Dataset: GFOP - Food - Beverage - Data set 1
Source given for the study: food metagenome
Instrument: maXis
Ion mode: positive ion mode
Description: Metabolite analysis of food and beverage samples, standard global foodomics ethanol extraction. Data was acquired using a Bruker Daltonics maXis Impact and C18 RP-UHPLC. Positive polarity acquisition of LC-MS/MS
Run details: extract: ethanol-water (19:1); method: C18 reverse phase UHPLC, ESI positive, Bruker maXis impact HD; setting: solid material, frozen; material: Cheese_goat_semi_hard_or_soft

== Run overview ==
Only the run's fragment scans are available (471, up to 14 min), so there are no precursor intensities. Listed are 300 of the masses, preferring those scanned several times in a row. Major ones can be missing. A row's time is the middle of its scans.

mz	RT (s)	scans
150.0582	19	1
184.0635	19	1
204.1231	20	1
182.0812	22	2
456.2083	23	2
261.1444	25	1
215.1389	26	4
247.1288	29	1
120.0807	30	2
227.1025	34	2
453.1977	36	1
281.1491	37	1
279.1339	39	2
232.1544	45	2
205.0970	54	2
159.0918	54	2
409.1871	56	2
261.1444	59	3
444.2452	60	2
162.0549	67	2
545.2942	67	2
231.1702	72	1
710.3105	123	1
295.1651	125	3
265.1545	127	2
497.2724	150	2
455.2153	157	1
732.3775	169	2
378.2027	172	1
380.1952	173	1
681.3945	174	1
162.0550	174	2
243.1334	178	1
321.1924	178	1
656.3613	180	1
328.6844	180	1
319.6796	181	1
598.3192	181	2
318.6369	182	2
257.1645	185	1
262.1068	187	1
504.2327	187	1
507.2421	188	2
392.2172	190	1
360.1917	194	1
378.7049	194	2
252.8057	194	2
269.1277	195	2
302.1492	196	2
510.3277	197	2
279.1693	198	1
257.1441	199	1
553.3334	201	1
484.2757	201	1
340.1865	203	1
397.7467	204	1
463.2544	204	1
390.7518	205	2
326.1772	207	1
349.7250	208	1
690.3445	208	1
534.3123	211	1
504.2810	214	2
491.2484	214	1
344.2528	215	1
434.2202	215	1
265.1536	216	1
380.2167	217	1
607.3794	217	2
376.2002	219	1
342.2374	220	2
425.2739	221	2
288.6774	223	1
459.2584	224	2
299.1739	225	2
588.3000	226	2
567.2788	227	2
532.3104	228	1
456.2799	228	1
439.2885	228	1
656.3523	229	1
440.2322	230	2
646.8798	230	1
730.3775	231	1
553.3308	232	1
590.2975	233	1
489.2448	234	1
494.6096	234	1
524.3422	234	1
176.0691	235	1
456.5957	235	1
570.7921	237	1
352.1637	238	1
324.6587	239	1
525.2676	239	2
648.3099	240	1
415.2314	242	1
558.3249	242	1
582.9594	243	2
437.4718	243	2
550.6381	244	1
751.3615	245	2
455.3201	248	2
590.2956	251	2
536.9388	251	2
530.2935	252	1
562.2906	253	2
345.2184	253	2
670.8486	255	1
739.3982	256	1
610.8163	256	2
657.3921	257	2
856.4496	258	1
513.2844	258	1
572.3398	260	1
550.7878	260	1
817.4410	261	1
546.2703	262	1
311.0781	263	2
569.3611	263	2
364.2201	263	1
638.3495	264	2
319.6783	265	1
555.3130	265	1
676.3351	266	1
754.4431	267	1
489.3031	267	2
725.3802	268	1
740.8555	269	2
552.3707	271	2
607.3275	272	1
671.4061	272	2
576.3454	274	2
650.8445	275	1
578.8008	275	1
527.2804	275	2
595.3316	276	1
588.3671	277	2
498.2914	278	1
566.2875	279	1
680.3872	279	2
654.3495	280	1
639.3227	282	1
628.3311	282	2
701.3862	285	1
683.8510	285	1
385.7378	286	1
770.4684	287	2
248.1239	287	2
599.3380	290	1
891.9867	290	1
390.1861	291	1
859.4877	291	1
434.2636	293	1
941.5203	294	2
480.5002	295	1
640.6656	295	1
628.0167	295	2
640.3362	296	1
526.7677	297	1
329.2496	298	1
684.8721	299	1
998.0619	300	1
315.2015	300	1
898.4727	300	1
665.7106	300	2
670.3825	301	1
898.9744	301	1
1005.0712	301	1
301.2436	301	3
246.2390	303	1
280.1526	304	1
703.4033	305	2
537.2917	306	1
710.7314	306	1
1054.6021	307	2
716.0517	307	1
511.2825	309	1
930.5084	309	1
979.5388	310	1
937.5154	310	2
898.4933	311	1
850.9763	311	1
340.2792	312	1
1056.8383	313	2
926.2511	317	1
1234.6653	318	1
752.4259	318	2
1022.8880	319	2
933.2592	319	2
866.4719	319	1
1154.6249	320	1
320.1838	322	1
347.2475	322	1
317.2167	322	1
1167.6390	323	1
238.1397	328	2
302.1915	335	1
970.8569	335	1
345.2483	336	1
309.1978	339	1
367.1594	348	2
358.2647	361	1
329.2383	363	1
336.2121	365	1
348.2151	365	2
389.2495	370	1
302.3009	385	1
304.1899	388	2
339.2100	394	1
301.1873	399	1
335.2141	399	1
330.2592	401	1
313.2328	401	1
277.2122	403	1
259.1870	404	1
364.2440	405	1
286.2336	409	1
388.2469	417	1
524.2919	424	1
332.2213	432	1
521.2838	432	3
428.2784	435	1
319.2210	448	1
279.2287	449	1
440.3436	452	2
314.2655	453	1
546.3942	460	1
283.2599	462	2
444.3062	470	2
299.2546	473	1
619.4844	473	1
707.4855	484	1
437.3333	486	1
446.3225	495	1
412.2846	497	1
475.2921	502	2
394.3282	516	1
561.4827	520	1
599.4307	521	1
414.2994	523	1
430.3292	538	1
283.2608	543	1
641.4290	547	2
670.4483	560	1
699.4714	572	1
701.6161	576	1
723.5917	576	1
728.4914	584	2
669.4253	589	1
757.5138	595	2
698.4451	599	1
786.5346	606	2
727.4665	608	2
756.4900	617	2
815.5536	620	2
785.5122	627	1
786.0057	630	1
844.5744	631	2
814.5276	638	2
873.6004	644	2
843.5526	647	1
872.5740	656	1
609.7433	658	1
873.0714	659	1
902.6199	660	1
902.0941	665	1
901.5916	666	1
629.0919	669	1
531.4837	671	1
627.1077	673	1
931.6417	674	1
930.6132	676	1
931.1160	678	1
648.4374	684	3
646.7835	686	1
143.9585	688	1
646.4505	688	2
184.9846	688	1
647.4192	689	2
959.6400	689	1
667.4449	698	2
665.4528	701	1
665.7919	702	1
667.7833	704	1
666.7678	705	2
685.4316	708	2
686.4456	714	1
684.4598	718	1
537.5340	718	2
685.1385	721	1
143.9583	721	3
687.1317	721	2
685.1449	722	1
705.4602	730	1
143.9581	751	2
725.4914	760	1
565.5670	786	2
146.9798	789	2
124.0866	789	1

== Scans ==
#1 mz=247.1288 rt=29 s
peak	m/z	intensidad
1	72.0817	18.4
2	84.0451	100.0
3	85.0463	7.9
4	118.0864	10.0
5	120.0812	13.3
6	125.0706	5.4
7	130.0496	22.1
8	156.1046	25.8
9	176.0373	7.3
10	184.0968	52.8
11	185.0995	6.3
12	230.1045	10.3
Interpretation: Tentatively gamma-glutamylvaline, CC(C)C(NC(=O)CCC(N)C(=O)O)C(=O)O (C10H18N2O5, [M+H]+). Class: Carboxylic acids and derivatives.
Ranked candidates for C10H18N2O5 [M+H]+:
  gamma-glutamylvaline, CC(C)C(NC(=O)CCC(N)C(=O)O)C(=O)O: 55%
  2-amino-5-[[(1S)-1-carboxybutyl]amino]-5-oxopentanoic acid, CCCC(NC(=O)CCC(N)C(=O)O)C(=O)O: 4%
  H-glu-val-oh, CC(C)C(NC(=O)C(N)CCC(=O)O)C(=O)O: 3%
  something else: 38%
Fragment ions:
  72.0817 C4H10N+
  84.0451 C4H6NO+
  118.0864 C5H12NO2+
  120.0812 C8H10N+
  125.0706 C6H9N2O+
  130.0496 C5H8NO3+
  184.0968 C9H14NO3+

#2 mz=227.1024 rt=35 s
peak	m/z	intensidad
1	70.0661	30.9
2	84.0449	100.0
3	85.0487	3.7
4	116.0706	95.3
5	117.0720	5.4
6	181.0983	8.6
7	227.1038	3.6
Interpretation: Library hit: PyroGlu-Pro; C10H14N2O4; [M+H]+; O=C1CCC(C(=O)N2CCCC2C(=O)O)N1. (Organic acids and derivatives / Carboxylic acids and derivatives).
Fragment ions:
  70.0661 C4H8N+ pyrrolinium (proline/pyrrolidine immonium)
  84.0449 C4H6NO+ (*C1CCC(=O)N1)
  116.0706 C5H10NO2+
  227.1038 precursor

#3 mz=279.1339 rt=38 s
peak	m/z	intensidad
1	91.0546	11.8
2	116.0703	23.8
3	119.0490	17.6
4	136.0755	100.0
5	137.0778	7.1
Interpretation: Neutral formula C14H18N2O4 ([M+H]+); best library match tyrosyl-proline, SMILES NC(Cc1ccc(O)cc1)C(=O)N1CCCC1C(=O)O. Regioisomers cannot be ruled out by MS2.
Fragment ions:
  91.0546 C7H7+ benzyl/tropylium
  116.0703 C5H10NO2+ (*N1CCCC1C(=O)O)
  119.0490 C8H7O+
  136.0755 C8H10NO+ tyrosine immonium

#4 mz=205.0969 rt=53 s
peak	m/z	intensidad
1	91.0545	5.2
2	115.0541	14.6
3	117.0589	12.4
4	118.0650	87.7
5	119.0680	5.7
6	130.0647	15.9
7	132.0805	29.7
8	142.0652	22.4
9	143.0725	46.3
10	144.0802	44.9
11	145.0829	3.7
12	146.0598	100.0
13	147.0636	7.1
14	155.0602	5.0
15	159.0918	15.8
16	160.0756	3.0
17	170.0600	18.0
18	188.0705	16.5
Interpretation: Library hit: Tryptophan; C11H12N2O2; [M+H]+; NC(Cc1c[nH]c2ccccc12)C(=O)O. Isomers are not excluded.
Fragment ions:
  91.0545 C7H7+
  115.0541 C9H7+
  118.0650 C8H8N+ (*c1c[nH]c2ccccc12)
  130.0647 C9H8N+ indolylmethyl (quinolinium)
  132.0805 C9H10N+ (*Cc1c[nH]c2ccccc12)
  142.0652 C10H8N+
  143.0725 C10H9N+•
  144.0802 C10H10N+
  146.0598 C9H8NO+
  159.0918 C10H11N2+ tryptophan immonium
  170.0600 C11H8NO+
  188.0705 C11H10NO2+

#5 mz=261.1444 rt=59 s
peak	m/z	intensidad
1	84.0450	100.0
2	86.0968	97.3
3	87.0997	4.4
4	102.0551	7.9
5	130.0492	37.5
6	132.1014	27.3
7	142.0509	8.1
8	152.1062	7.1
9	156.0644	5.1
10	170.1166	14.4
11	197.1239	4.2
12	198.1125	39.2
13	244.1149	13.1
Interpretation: Neutral formula C11H20N2O5 ([M+H]+); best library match gamma-Glutamylleucine, SMILES CC(C)CC(NC(=O)CCC(N)C(=O)O)C(=O)O. Isomers are not excluded. (Carboxylic acids and derivatives).
Fragment ions:
  84.0450 C4H6NO+
  86.0968 C5H12N+
  130.0492 C5H8NO3+
  132.1014 C6H14NO2+
  152.1062 C9H14NO+
  170.1166 C9H16NO2+
  198.1125 C10H16NO3+

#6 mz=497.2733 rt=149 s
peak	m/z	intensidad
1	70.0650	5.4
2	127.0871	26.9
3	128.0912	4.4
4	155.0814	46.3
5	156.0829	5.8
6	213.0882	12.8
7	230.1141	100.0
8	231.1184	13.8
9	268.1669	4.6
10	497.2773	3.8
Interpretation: [M+H]+ of C22H36N6O7; a weak lead is CCC(C)C(NC(=O)C1CCCN1C(=O)CN)C(=O)N1CCCC1C(=O)NC(CC(N)=O)C(=O)O or something close to it. Class: Polypeptides.
Fragment ions:
  70.0650 C4H8N+
  127.0871 C6H11N2O+
  155.0814 C7H11N2O2+
  230.1141 C9H16N3O4+

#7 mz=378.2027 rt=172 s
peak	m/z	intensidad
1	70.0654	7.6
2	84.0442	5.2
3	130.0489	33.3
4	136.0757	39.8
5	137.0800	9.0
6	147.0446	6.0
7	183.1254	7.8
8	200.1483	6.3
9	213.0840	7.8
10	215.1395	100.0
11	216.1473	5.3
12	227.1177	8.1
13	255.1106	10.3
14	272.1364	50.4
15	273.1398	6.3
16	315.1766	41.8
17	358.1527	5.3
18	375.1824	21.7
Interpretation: [M+H]+ of C19H27N3O5; a weak lead is Tyr-Pro-Val, CC(C)C(NC(=O)C1CCCN1C(=O)C(N)Cc1ccc(O)cc1)C(=O)O or something close to it. This scan alone may not settle the call.
Ranked candidates for C19H27N3O5 [M+H]+:
  Tyr-Pro-Val, CC(C)C(NC(=O)C1CCCN1C(=O)C(N)Cc1ccc(O)cc1)C(=O)O: 35%
  something else: 65%
Fragment ions:
  70.0654 C4H8N+
  84.0442 C4H6NO+
  130.0489 C5H8NO3+
  136.0757 C8H10NO+
  147.0446 C9H7O2+
  215.1395 C10H19N2O3+
  227.1177 C14H15N2O+
  255.1106 C12H17NO5+•
  272.1364 C12H20N2O5+•
  315.1766 C14H25N3O5+•

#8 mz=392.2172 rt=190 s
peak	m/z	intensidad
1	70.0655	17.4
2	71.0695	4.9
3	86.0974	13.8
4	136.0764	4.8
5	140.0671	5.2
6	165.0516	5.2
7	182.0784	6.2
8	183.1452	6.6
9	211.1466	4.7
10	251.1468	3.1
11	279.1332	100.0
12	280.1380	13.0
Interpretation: [M+H]+ of C20H29N3O5; a weak lead is Ile-Pro-Tyr, CCC(C)C(N)C(=O)N1CCCC1C(=O)NC(Cc1ccc(O)cc1)C(=O)O or something close to it. Class: Carboxylic acids and derivatives.
Ranked candidates for C20H29N3O5 [M+H]+:
  Ile-Pro-Tyr, CCC(C)C(N)C(=O)N1CCCC1C(=O)NC(Cc1ccc(O)cc1)C(=O)O: 11%
  Leu-Pro-Tyr, CC(C)CC(N)C(=O)N1CCCC1C(=O)NC(Cc1ccc(O)cc1)C(=O)O: 4%
  something else: 85%
Fragment ions:
  70.0655 C4H8N+
  86.0974 C5H12N+
  136.0764 C8H10NO+
  211.1466 C16H19+
  279.1332 C14H19N2O4+

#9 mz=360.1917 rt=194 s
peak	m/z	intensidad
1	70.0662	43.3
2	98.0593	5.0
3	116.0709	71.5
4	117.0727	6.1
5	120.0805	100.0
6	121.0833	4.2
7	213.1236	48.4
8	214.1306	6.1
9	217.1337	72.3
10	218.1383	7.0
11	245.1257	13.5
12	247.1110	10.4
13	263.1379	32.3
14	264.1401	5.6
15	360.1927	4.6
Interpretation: [M+H]+ of C19H25N3O4; probably Phe-Pro-Pro, NC(Cc1ccccc1)C(=O)N1CCCC1C(=O)N1CCCC1C(=O)O or a near isomer. Class: Polypeptides.
Fragment ions:
  70.0662 C4H8N+
  98.0593 C5H8NO+
  116.0709 C5H10NO2+
  120.0805 C8H10N+
  213.1236 C10H17N2O3+
  217.1337 C13H17N2O+
  247.1110 C18H15O+
  263.1379 C14H19N2O3+
  360.1927 precursor

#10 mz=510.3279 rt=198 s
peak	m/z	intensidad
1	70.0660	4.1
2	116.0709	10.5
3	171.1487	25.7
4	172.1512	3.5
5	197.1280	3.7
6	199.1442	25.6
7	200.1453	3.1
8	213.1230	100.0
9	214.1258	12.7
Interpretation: [M+H]+ of C25H43N5O6; probably CC(C)C(N)C(=O)NC(C(=O)NC(C(=O)N1CCCC1C(=O)N1CCCC1C(=O)O)C(C)C)C(C)C or a near isomer. Class: Polypeptides.
Fragment ions:
  70.0660 C4H8N+
  116.0709 C5H10NO2+
  171.1487 C9H19N2O+
  199.1442 C10H19N2O2+
  213.1230 C10H17N2O3+

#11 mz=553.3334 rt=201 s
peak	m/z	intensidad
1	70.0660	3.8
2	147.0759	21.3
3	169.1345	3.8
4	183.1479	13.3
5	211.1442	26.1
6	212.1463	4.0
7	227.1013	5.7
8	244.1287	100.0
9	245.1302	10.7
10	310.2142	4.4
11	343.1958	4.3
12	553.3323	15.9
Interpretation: [M+H]+ of C26H44N6O7; a weak lead is CC(C)CC(N)C(=O)N1CCCC1C(=O)NC(C(=O)N1CCCC1C(=O)NC(CCC(N)=O)C(=O)O)C(C)C or something close to it.
Fragment ions:
  147.0759 C5H11N2O3+
  183.1479 C10H19N2O+
  211.1442 C11H19N2O2+
  227.1013 C10H15N2O4+
  244.1287 C10H18N3O4+
  343.1958 C15H27N4O5+
  553.3323 precursor

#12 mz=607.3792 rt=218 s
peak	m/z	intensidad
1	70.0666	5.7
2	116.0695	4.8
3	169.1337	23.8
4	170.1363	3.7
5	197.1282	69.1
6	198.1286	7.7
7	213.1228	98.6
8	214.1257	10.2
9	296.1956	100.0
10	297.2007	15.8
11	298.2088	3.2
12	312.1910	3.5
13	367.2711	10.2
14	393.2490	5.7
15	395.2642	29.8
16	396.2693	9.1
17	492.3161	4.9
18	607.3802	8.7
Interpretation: [M+H]+ of C30H50N6O7; a weak lead is CC(C)C(NC(=O)C1CCCN1)C(=O)NC(C(=O)NC(C(=O)N1CCCC1C(=O)N1CCCC1C(=O)O)C(C)C)C(C)C or something close to it. Class: Polypeptides.
Fragment ions:
  116.0695 C5H10NO2+
  169.1337 C9H17N2O+
  197.1282 C10H17N2O2+
  213.1228 C10H17N2O3+
  296.1956 C15H26N3O3+
  393.2490 C20H33N4O4+
  395.2642 C20H35N4O4+
  492.3161 C25H42N5O5+
  607.3802 precursor

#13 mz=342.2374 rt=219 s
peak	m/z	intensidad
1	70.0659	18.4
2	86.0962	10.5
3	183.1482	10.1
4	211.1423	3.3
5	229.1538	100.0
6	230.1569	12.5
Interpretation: C17H31N3O4, seen as [M+H]+. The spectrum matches diprotin A, CCC(C)C(N)C(=O)N1CCCC1C(=O)NC(C(=O)O)C(C)CC (MSI level 2). A positional isomer or stereoisomer could give the same spectrum. Compound class: Carboxylic acids and derivatives.
Fragment ions:
  70.0659 C4H8N+
  86.0962 C5H12N+
  183.1482 C10H19N2O+
  211.1423 C11H19N2O2+
  229.1538 C11H21N2O3+

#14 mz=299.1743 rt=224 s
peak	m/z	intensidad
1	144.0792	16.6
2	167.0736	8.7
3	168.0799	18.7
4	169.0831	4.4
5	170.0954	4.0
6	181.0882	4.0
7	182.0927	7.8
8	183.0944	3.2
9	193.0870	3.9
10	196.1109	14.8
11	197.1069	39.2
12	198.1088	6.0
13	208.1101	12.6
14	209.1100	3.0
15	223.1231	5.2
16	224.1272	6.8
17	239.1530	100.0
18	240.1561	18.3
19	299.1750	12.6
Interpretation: Level 3: C18H22N2O2 | [M+H]+ | Roquefortine A or isomer | CC(=O)OC1C(C)CN(C)C2Cc3c[nH]c4cccc(c34)C12. (Alkaloids and derivatives > Ergoline and derivatives).
Fragment ions:
  168.0799 C12H10N+
  170.0954 C12H12N+
  196.1109 C14H14N+
  197.1069 C13H13N2+
  223.1231 C15H15N2+
  239.1530 C16H19N2+
  299.1750 precursor

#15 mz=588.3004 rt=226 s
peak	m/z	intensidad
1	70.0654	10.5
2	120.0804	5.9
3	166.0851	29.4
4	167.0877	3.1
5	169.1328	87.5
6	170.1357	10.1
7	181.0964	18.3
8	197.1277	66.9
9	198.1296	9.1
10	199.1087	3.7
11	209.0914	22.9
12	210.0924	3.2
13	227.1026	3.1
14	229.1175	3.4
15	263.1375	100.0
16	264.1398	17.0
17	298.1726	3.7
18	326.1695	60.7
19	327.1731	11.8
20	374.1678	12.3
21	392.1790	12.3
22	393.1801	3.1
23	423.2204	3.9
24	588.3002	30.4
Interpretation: [M+H]+ of C29H41N5O8; probably CC(C)C(NC(=O)C1CCCN1)C(=O)NC(CCC(=O)O)C(=O)N1CCCC1C(=O)NC(Cc1ccccc1)C(=O)O or a near isomer.
Fragment ions:
  70.0654 C4H8N+
  120.0804 C8H10N+
  166.0851 C9H12NO2+
  169.1328 C9H17N2O+
  181.0964 C9H13N2O2+
  197.1277 C10H17N2O2+
  209.0914 C10H13N2O3+
  263.1375 C14H19N2O3+
  326.1695 C15H24N3O5+
  588.3002 precursor

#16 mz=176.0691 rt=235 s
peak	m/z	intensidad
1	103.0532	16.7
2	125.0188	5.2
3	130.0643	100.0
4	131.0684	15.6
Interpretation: [M+H]+ of C10H9NO2, probably Indole-3-acetic acid, O=C(O)Cc1c[nH]c2ccccc12. Class: Indoles and derivatives.
Ranked candidates for C10H9NO2 [M+H]+:
  Indole-3-acetic acid, O=C(O)Cc1c[nH]c2ccccc12: 71%
  something else: 29%
Fragment ions:
  103.0532 C8H7+
  130.0643 C9H8N+ indolylmethyl (quinolinium)

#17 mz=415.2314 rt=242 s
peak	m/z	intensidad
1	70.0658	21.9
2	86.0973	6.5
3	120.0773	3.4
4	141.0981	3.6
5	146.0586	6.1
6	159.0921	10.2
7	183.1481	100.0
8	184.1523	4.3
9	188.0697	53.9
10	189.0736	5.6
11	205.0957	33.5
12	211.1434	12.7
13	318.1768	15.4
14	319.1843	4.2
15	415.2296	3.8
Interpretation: [M+H]+ of C22H30N4O4; a weak lead is CC(C)CC(NC(=O)C1CCCN1)C(=O)NC(Cc1c[nH]c2ccccc12)C(=O)O or something close to it. Class: Carboxylic acids and derivatives.
Ranked candidates for C22H30N4O4 [M+H]+:
  CC(C)CC(NC(=O)C1CCCN1)C(=O)NC(Cc1c[nH]c2ccccc12)C(=O)O: 27%
  CCC(C)C(NC(=O)C1CCCN1)C(=O)NC(Cc1c[nH]c2ccccc12)C(=O)O: 20%
  something else: 53%
Fragment ions:
  70.0658 C4H8N+
  86.0973 C5H12N+
  159.0921 C10H11N2+
  183.1481 C10H19N2O+
  188.0697 C11H10NO2+
  205.0957 C11H13N2O2+
  211.1434 C11H19N2O2+
  415.2296 precursor

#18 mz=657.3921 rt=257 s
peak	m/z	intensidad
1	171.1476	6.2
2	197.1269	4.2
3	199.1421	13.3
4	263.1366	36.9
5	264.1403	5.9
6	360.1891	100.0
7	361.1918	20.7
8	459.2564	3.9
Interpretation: [M+H]+ of C34H52N6O7; probably CC(C)C(N)C(=O)NC(C(=O)NC(C(=O)N1CCCC1C(=O)N1CCCC1C(=O)NC(Cc1ccccc1)C(=O)O)C(C)C)C(C)C or a near isomer. Class: Polypeptides.

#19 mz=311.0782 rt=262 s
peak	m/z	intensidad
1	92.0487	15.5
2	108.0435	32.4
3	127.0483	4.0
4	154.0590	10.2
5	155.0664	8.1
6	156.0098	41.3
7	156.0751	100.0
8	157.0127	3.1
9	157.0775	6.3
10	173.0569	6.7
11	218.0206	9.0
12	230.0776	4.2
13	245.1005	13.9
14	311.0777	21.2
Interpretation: Neutral formula C12H14N4O4S ([M+H]+); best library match Sulfadoxine, SMILES COc1ncnc(NS(=O)(=O)c2ccc(N)cc2)c1OC. Alternative with the same formula: Sulfadimethoxine (COc1cc(NS(=O)(=O)c2ccc(N)cc2)nc(OC)n1). Compound class: Benzenoids > Benzene and substituted derivatives.
Fragment ions:
  92.0487 C6H6N+
  108.0435 C6H6NO+
  156.0098 C4H4N4OS+•
  311.0777 precursor

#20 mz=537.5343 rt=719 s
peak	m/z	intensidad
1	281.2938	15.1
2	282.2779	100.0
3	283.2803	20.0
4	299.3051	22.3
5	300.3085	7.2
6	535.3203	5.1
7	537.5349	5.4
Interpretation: [M+H]+ of C34H68N2O2; a weak lead is N-[2-(hexadecanoylamino)ethyl]hexadecanamide, CCCCCCCCCCCCCCCC(=O)NCCNC(=O)CCCCCCCCCCCCCCC or something close to it. Class: Fatty Acyls.
Fragment ions:
  281.2938 C18H37N2+
  282.2779 C18H36NO+
  299.3051 C18H39N2O+
  537.5349 precursor

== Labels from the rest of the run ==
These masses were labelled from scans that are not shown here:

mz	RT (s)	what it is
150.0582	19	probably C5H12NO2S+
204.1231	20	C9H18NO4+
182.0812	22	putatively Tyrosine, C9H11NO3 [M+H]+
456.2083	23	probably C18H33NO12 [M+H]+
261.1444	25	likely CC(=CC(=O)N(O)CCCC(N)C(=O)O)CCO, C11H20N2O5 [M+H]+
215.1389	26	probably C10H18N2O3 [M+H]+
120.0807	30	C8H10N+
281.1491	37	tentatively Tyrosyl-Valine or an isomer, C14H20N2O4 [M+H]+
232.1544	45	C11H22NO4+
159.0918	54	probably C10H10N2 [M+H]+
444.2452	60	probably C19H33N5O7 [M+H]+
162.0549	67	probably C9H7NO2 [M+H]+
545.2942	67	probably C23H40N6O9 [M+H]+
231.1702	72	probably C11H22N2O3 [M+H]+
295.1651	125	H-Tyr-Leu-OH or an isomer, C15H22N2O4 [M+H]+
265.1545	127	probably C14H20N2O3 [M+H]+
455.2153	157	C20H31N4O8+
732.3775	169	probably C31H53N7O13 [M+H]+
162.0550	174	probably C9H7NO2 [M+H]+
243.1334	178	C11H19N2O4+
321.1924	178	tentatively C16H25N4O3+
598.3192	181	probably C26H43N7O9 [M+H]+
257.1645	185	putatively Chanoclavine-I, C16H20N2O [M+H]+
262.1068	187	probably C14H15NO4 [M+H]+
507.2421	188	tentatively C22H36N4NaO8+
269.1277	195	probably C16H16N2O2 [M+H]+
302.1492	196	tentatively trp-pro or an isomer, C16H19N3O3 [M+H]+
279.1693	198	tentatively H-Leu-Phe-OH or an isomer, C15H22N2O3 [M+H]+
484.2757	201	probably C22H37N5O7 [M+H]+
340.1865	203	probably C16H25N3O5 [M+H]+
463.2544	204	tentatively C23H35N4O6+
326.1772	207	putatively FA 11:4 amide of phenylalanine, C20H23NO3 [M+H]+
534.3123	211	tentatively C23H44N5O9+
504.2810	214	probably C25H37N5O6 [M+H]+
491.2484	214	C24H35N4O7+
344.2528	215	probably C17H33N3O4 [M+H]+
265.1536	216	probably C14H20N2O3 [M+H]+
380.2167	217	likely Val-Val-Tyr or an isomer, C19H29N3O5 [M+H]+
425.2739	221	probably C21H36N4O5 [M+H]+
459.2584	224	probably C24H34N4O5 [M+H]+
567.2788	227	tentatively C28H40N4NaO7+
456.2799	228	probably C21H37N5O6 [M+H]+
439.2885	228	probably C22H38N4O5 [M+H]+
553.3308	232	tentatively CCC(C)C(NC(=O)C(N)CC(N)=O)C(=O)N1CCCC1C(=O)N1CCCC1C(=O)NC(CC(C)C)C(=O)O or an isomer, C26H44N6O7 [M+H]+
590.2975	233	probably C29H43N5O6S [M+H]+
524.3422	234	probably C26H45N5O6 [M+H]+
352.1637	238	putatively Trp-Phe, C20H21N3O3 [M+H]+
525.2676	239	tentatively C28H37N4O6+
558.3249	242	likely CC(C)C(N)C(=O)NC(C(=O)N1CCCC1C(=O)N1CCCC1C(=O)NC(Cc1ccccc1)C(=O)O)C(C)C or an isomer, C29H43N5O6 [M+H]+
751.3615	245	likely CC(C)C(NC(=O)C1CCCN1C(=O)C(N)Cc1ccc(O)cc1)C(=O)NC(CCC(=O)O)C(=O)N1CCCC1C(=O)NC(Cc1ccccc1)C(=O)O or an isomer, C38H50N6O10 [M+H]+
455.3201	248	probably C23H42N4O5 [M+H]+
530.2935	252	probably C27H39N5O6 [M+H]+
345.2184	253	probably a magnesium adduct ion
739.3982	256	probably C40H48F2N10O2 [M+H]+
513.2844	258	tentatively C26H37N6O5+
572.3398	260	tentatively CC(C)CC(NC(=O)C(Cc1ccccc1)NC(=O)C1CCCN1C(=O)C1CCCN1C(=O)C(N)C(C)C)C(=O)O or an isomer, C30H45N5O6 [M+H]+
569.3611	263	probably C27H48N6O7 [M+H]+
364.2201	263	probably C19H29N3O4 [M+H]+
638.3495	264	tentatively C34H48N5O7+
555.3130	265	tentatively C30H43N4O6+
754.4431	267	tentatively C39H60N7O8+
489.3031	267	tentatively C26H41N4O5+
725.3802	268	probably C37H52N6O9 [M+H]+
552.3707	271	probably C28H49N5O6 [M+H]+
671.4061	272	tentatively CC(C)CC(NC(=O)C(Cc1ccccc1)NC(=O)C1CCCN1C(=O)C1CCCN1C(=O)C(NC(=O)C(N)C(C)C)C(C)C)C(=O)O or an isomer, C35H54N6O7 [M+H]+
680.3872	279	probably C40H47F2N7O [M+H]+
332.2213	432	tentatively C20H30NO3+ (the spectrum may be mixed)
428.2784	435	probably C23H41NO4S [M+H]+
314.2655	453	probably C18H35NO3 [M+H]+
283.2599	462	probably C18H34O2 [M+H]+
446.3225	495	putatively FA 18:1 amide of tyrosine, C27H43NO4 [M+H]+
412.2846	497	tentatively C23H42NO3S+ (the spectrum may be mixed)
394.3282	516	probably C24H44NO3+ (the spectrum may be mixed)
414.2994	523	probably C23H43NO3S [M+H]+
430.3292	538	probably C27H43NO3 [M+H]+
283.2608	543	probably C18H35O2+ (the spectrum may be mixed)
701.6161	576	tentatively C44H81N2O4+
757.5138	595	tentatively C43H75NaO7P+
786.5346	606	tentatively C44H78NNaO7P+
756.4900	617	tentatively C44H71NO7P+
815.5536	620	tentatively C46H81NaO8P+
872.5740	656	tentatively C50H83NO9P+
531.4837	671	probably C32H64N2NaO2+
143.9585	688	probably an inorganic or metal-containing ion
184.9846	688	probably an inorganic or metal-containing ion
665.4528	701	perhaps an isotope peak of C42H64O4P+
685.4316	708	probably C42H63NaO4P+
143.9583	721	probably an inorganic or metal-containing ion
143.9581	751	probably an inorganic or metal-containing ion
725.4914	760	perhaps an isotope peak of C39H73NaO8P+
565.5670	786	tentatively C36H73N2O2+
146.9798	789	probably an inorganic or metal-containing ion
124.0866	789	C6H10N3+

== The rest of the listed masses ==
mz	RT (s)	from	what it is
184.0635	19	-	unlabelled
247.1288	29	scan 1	tentatively gamma-glutamylvaline, C10H18N2O5 [M+H]+
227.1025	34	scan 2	putatively PyroGlu-Pro, C10H14N2O4 [M+H]+
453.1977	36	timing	probably [2M+H]+ of the molecule that gives 227.1025 (putatively PyroGlu-Pro)
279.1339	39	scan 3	putatively tyrosyl-proline, C14H18N2O4 [M+H]+
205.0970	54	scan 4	putatively Tryptophan, C11H12N2O2 [M+H]+
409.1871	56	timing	probably [2M+H]+ of the molecule that gives 205.0970 (putatively Tryptophan)
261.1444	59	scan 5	putatively gamma-Glutamylleucine or an isomer, C11H20N2O5 [M+H]+
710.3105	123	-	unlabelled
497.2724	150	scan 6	tentatively CCC(C)C(NC(=O)C1CCCN1C(=O)CN)C(=O)N1CCCC1C(=O)NC(CC(N)=O)C(=O)O or an isomer, C22H36N6O7 [M+H]+
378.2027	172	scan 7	tentatively Tyr-Pro-Val or an isomer, C19H27N3O5 [M+H]+
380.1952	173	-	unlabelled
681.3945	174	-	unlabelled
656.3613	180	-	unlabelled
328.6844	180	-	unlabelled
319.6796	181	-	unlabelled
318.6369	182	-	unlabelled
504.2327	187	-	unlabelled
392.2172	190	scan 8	tentatively Ile-Pro-Tyr or an isomer, C20H29N3O5 [M+H]+
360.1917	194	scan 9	likely Phe-Pro-Pro or an isomer, C19H25N3O4 [M+H]+
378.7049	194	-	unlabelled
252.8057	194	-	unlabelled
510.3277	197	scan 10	likely CC(C)C(N)C(=O)NC(C(=O)NC(C(=O)N1CCCC1C(=O)N1CCCC1C(=O)O)C(C)C)C(C)C or an isomer, C25H43N5O6 [M+H]+
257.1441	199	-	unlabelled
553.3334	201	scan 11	tentatively CC(C)CC(N)C(=O)N1CCCC1C(=O)NC(C(=O)N1CCCC1C(=O)NC(CCC(N)=O)C(=O)O)C(C)C or an isomer, C26H44N6O7 [M+H]+
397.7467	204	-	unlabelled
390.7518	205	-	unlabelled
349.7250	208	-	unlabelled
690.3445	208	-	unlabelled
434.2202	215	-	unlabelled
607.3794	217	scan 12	tentatively CC(C)C(NC(=O)C1CCCN1)C(=O)NC(C(=O)NC(C(=O)N1CCCC1C(=O)N1CCCC1C(=O)O)C(C)C)C(C)C or an isomer, C30H50N6O7 [M+H]+
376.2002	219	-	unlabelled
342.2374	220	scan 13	putatively diprotin A or an isomer, C17H31N3O4 [M+H]+
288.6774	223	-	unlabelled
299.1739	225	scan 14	tentatively Roquefortine A or an isomer, C18H22N2O2 [M+H]+
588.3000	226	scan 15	likely CC(C)C(NC(=O)C1CCCN1)C(=O)NC(CCC(=O)O)C(=O)N1CCCC1C(=O)NC(Cc1ccccc1)C(=O)O or an isomer, C29H41N5O8 [M+H]+
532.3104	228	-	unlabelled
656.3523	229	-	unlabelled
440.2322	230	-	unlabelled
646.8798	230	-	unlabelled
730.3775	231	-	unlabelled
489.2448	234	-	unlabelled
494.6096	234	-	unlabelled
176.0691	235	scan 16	likely Indole-3-acetic acid, C10H9NO2 [M+H]+
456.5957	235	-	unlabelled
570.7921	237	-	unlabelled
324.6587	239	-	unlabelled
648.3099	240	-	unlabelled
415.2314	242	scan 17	tentatively CC(C)CC(NC(=O)C1CCCN1)C(=O)NC(Cc1c[nH]c2ccccc12)C(=O)O or an isomer, C22H30N4O4 [M+H]+
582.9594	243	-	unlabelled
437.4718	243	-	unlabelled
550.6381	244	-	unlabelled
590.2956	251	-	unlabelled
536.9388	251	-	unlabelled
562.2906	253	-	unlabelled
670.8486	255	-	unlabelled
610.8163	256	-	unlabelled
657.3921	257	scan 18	likely CC(C)C(N)C(=O)NC(C(=O)NC(C(=O)N1CCCC1C(=O)N1CCCC1C(=O)NC(Cc1ccccc1)C(=O)O)C(C)C)C(C)C or an isomer, C34H52N6O7 [M+H]+
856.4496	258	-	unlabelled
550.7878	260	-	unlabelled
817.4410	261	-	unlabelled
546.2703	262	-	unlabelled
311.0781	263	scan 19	putatively Sulfadoxine or an isomer, C12H14N4O4S [M+H]+, often an added standard
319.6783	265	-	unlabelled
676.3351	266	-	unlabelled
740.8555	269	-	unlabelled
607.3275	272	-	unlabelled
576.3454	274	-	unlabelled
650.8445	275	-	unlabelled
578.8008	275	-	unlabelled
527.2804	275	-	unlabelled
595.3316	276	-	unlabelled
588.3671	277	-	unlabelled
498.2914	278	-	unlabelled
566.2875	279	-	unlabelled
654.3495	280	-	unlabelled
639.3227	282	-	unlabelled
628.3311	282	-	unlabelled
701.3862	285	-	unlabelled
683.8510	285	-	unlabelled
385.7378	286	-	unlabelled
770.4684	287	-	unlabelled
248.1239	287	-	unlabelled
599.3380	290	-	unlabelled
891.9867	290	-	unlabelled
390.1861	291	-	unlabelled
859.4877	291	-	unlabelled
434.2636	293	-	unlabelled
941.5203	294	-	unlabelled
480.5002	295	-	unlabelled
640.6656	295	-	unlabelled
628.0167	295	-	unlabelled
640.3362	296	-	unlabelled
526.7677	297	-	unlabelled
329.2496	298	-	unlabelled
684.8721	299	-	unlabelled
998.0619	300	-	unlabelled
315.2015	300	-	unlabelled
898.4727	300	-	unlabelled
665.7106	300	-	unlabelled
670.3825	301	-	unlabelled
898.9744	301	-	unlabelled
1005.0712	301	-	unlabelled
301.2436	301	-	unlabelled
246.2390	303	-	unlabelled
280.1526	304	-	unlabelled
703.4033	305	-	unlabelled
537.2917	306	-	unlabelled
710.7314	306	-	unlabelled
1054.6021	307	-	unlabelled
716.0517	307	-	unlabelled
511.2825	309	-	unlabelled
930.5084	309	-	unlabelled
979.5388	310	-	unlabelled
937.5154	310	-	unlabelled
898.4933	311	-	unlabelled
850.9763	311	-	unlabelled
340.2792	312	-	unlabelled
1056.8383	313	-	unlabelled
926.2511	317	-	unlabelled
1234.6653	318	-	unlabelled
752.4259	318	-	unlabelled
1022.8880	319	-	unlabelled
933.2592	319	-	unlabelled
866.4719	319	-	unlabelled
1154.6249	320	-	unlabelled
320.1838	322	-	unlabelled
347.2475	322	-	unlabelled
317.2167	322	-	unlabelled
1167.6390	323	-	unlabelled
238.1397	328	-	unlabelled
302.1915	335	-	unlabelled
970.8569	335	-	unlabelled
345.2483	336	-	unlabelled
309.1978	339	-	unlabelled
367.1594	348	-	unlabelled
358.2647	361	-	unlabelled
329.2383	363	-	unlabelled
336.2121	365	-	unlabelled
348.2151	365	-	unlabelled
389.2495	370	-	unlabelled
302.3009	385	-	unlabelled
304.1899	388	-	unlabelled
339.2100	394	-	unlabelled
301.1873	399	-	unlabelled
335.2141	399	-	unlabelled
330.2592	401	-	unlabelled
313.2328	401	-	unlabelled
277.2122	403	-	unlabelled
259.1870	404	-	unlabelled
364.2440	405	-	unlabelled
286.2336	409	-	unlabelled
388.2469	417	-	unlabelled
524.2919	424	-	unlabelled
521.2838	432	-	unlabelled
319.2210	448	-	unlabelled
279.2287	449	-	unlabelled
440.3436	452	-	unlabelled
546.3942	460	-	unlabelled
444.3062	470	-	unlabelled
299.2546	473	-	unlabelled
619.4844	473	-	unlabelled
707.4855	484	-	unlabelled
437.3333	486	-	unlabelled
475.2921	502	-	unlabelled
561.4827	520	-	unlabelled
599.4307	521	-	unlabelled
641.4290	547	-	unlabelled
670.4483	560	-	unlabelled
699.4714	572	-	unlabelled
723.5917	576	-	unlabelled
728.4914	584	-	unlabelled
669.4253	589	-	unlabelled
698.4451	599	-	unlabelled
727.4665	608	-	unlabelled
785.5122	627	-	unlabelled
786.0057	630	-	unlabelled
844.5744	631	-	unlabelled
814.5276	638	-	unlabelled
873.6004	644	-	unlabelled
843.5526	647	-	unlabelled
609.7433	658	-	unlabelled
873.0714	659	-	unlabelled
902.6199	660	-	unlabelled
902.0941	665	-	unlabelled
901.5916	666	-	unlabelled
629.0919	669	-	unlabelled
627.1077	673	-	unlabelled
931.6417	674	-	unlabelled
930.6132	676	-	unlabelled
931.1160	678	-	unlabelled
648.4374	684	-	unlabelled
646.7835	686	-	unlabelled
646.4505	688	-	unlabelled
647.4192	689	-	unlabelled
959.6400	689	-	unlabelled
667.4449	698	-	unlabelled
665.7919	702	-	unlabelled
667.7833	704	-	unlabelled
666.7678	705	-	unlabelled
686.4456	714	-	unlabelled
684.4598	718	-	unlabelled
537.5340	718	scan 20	tentatively N-[2-(hexadecanoylamino)ethyl]hexadecanamide or an isomer, C34H68N2O2 [M+H]+, usually a lab contaminant
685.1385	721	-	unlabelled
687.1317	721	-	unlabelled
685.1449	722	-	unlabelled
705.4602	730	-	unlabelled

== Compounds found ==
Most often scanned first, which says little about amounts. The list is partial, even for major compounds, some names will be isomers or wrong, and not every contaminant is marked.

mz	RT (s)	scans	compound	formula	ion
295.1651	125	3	H-Tyr-Leu-OH or an isomer	C15H22N2O4	[M+H]+
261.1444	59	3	putatively gamma-Glutamylleucine or an isomer	C11H20N2O5	[M+H]+
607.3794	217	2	tentatively CC(C)C(NC(=O)C1CCCN1)C(=O)NC(C(=O)NC(C(=O)N1CCCC1C(=O)N1CCCC1C(=O)O)C(C)C)C(C)C or an isomer	C30H50N6O7	[M+H]+
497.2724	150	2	tentatively CCC(C)C(NC(=O)C1CCCN1C(=O)CN)C(=O)N1CCCC1C(=O)NC(CC(N)=O)C(=O)O or an isomer	C22H36N6O7	[M+H]+
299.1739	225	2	tentatively Roquefortine A or an isomer	C18H22N2O2	[M+H]+
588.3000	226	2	likely CC(C)C(NC(=O)C1CCCN1)C(=O)NC(CCC(=O)O)C(=O)N1CCCC1C(=O)NC(Cc1ccccc1)C(=O)O or an isomer	C29H41N5O8	[M+H]+
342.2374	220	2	putatively diprotin A or an isomer	C17H31N3O4	[M+H]+
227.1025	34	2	putatively PyroGlu-Pro	C10H14N2O4	[M+H]+
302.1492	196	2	tentatively trp-pro or an isomer	C16H19N3O3	[M+H]+
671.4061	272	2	tentatively CC(C)CC(NC(=O)C(Cc1ccccc1)NC(=O)C1CCCN1C(=O)C1CCCN1C(=O)C(NC(=O)C(N)C(C)C)C(C)C)C(=O)O or an isomer	C35H54N6O7	[M+H]+
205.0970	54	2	putatively Tryptophan	C11H12N2O2	[M+H]+
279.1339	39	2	putatively tyrosyl-proline	C14H18N2O4	[M+H]+
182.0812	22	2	putatively Tyrosine	C9H11NO3	[M+H]+
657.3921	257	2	likely CC(C)C(N)C(=O)NC(C(=O)NC(C(=O)N1CCCC1C(=O)N1CCCC1C(=O)NC(Cc1ccccc1)C(=O)O)C(C)C)C(C)C or an isomer	C34H52N6O7	[M+H]+
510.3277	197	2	likely CC(C)C(N)C(=O)NC(C(=O)NC(C(=O)N1CCCC1C(=O)N1CCCC1C(=O)O)C(C)C)C(C)C or an isomer	C25H43N5O6	[M+H]+
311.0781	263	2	putatively Sulfadoxine or an isomer, often an added standard	C12H14N4O4S	[M+H]+
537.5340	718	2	tentatively N-[2-(hexadecanoylamino)ethyl]hexadecanamide or an isomer, usually a lab contaminant	C34H68N2O2	[M+H]+
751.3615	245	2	likely CC(C)C(NC(=O)C1CCCN1C(=O)C(N)Cc1ccc(O)cc1)C(=O)NC(CCC(=O)O)C(=O)N1CCCC1C(=O)NC(Cc1ccccc1)C(=O)O or an isomer	C38H50N6O10	[M+H]+
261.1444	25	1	likely CC(=CC(=O)N(O)CCCC(N)C(=O)O)CCO	C11H20N2O5	[M+H]+
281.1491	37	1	tentatively Tyrosyl-Valine or an isomer	C14H20N2O4	[M+H]+
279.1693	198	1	tentatively H-Leu-Phe-OH or an isomer	C15H22N2O3	[M+H]+
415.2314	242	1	tentatively CC(C)CC(NC(=O)C1CCCN1)C(=O)NC(Cc1c[nH]c2ccccc12)C(=O)O or an isomer	C22H30N4O4	[M+H]+
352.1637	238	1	putatively Trp-Phe	C20H21N3O3	[M+H]+
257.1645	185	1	putatively Chanoclavine-I	C16H20N2O	[M+H]+
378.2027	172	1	tentatively Tyr-Pro-Val or an isomer	C19H27N3O5	[M+H]+
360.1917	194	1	likely Phe-Pro-Pro or an isomer	C19H25N3O4	[M+H]+
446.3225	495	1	putatively FA 18:1 amide of tyrosine	C27H43NO4	[M+H]+
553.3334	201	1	tentatively CC(C)CC(N)C(=O)N1CCCC1C(=O)NC(C(=O)N1CCCC1C(=O)NC(CCC(N)=O)C(=O)O)C(C)C or an isomer	C26H44N6O7	[M+H]+
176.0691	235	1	likely Indole-3-acetic acid	C10H9NO2	[M+H]+
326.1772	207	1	putatively FA 11:4 amide of phenylalanine	C20H23NO3	[M+H]+
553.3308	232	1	tentatively CCC(C)C(NC(=O)C(N)CC(N)=O)C(=O)N1CCCC1C(=O)N1CCCC1C(=O)NC(CC(C)C)C(=O)O or an isomer	C26H44N6O7	[M+H]+
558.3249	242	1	likely CC(C)C(N)C(=O)NC(C(=O)N1CCCC1C(=O)N1CCCC1C(=O)NC(Cc1ccccc1)C(=O)O)C(C)C or an isomer	C29H43N5O6	[M+H]+
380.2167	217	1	likely Val-Val-Tyr or an isomer	C19H29N3O5	[M+H]+
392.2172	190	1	tentatively Ile-Pro-Tyr or an isomer	C20H29N3O5	[M+H]+
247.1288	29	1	tentatively gamma-glutamylvaline	C10H18N2O5	[M+H]+
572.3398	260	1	tentatively CC(C)CC(NC(=O)C(Cc1ccccc1)NC(=O)C1CCCN1C(=O)C1CCCN1C(=O)C(N)C(C)C)C(=O)O or an isomer	C30H45N5O6	[M+H]+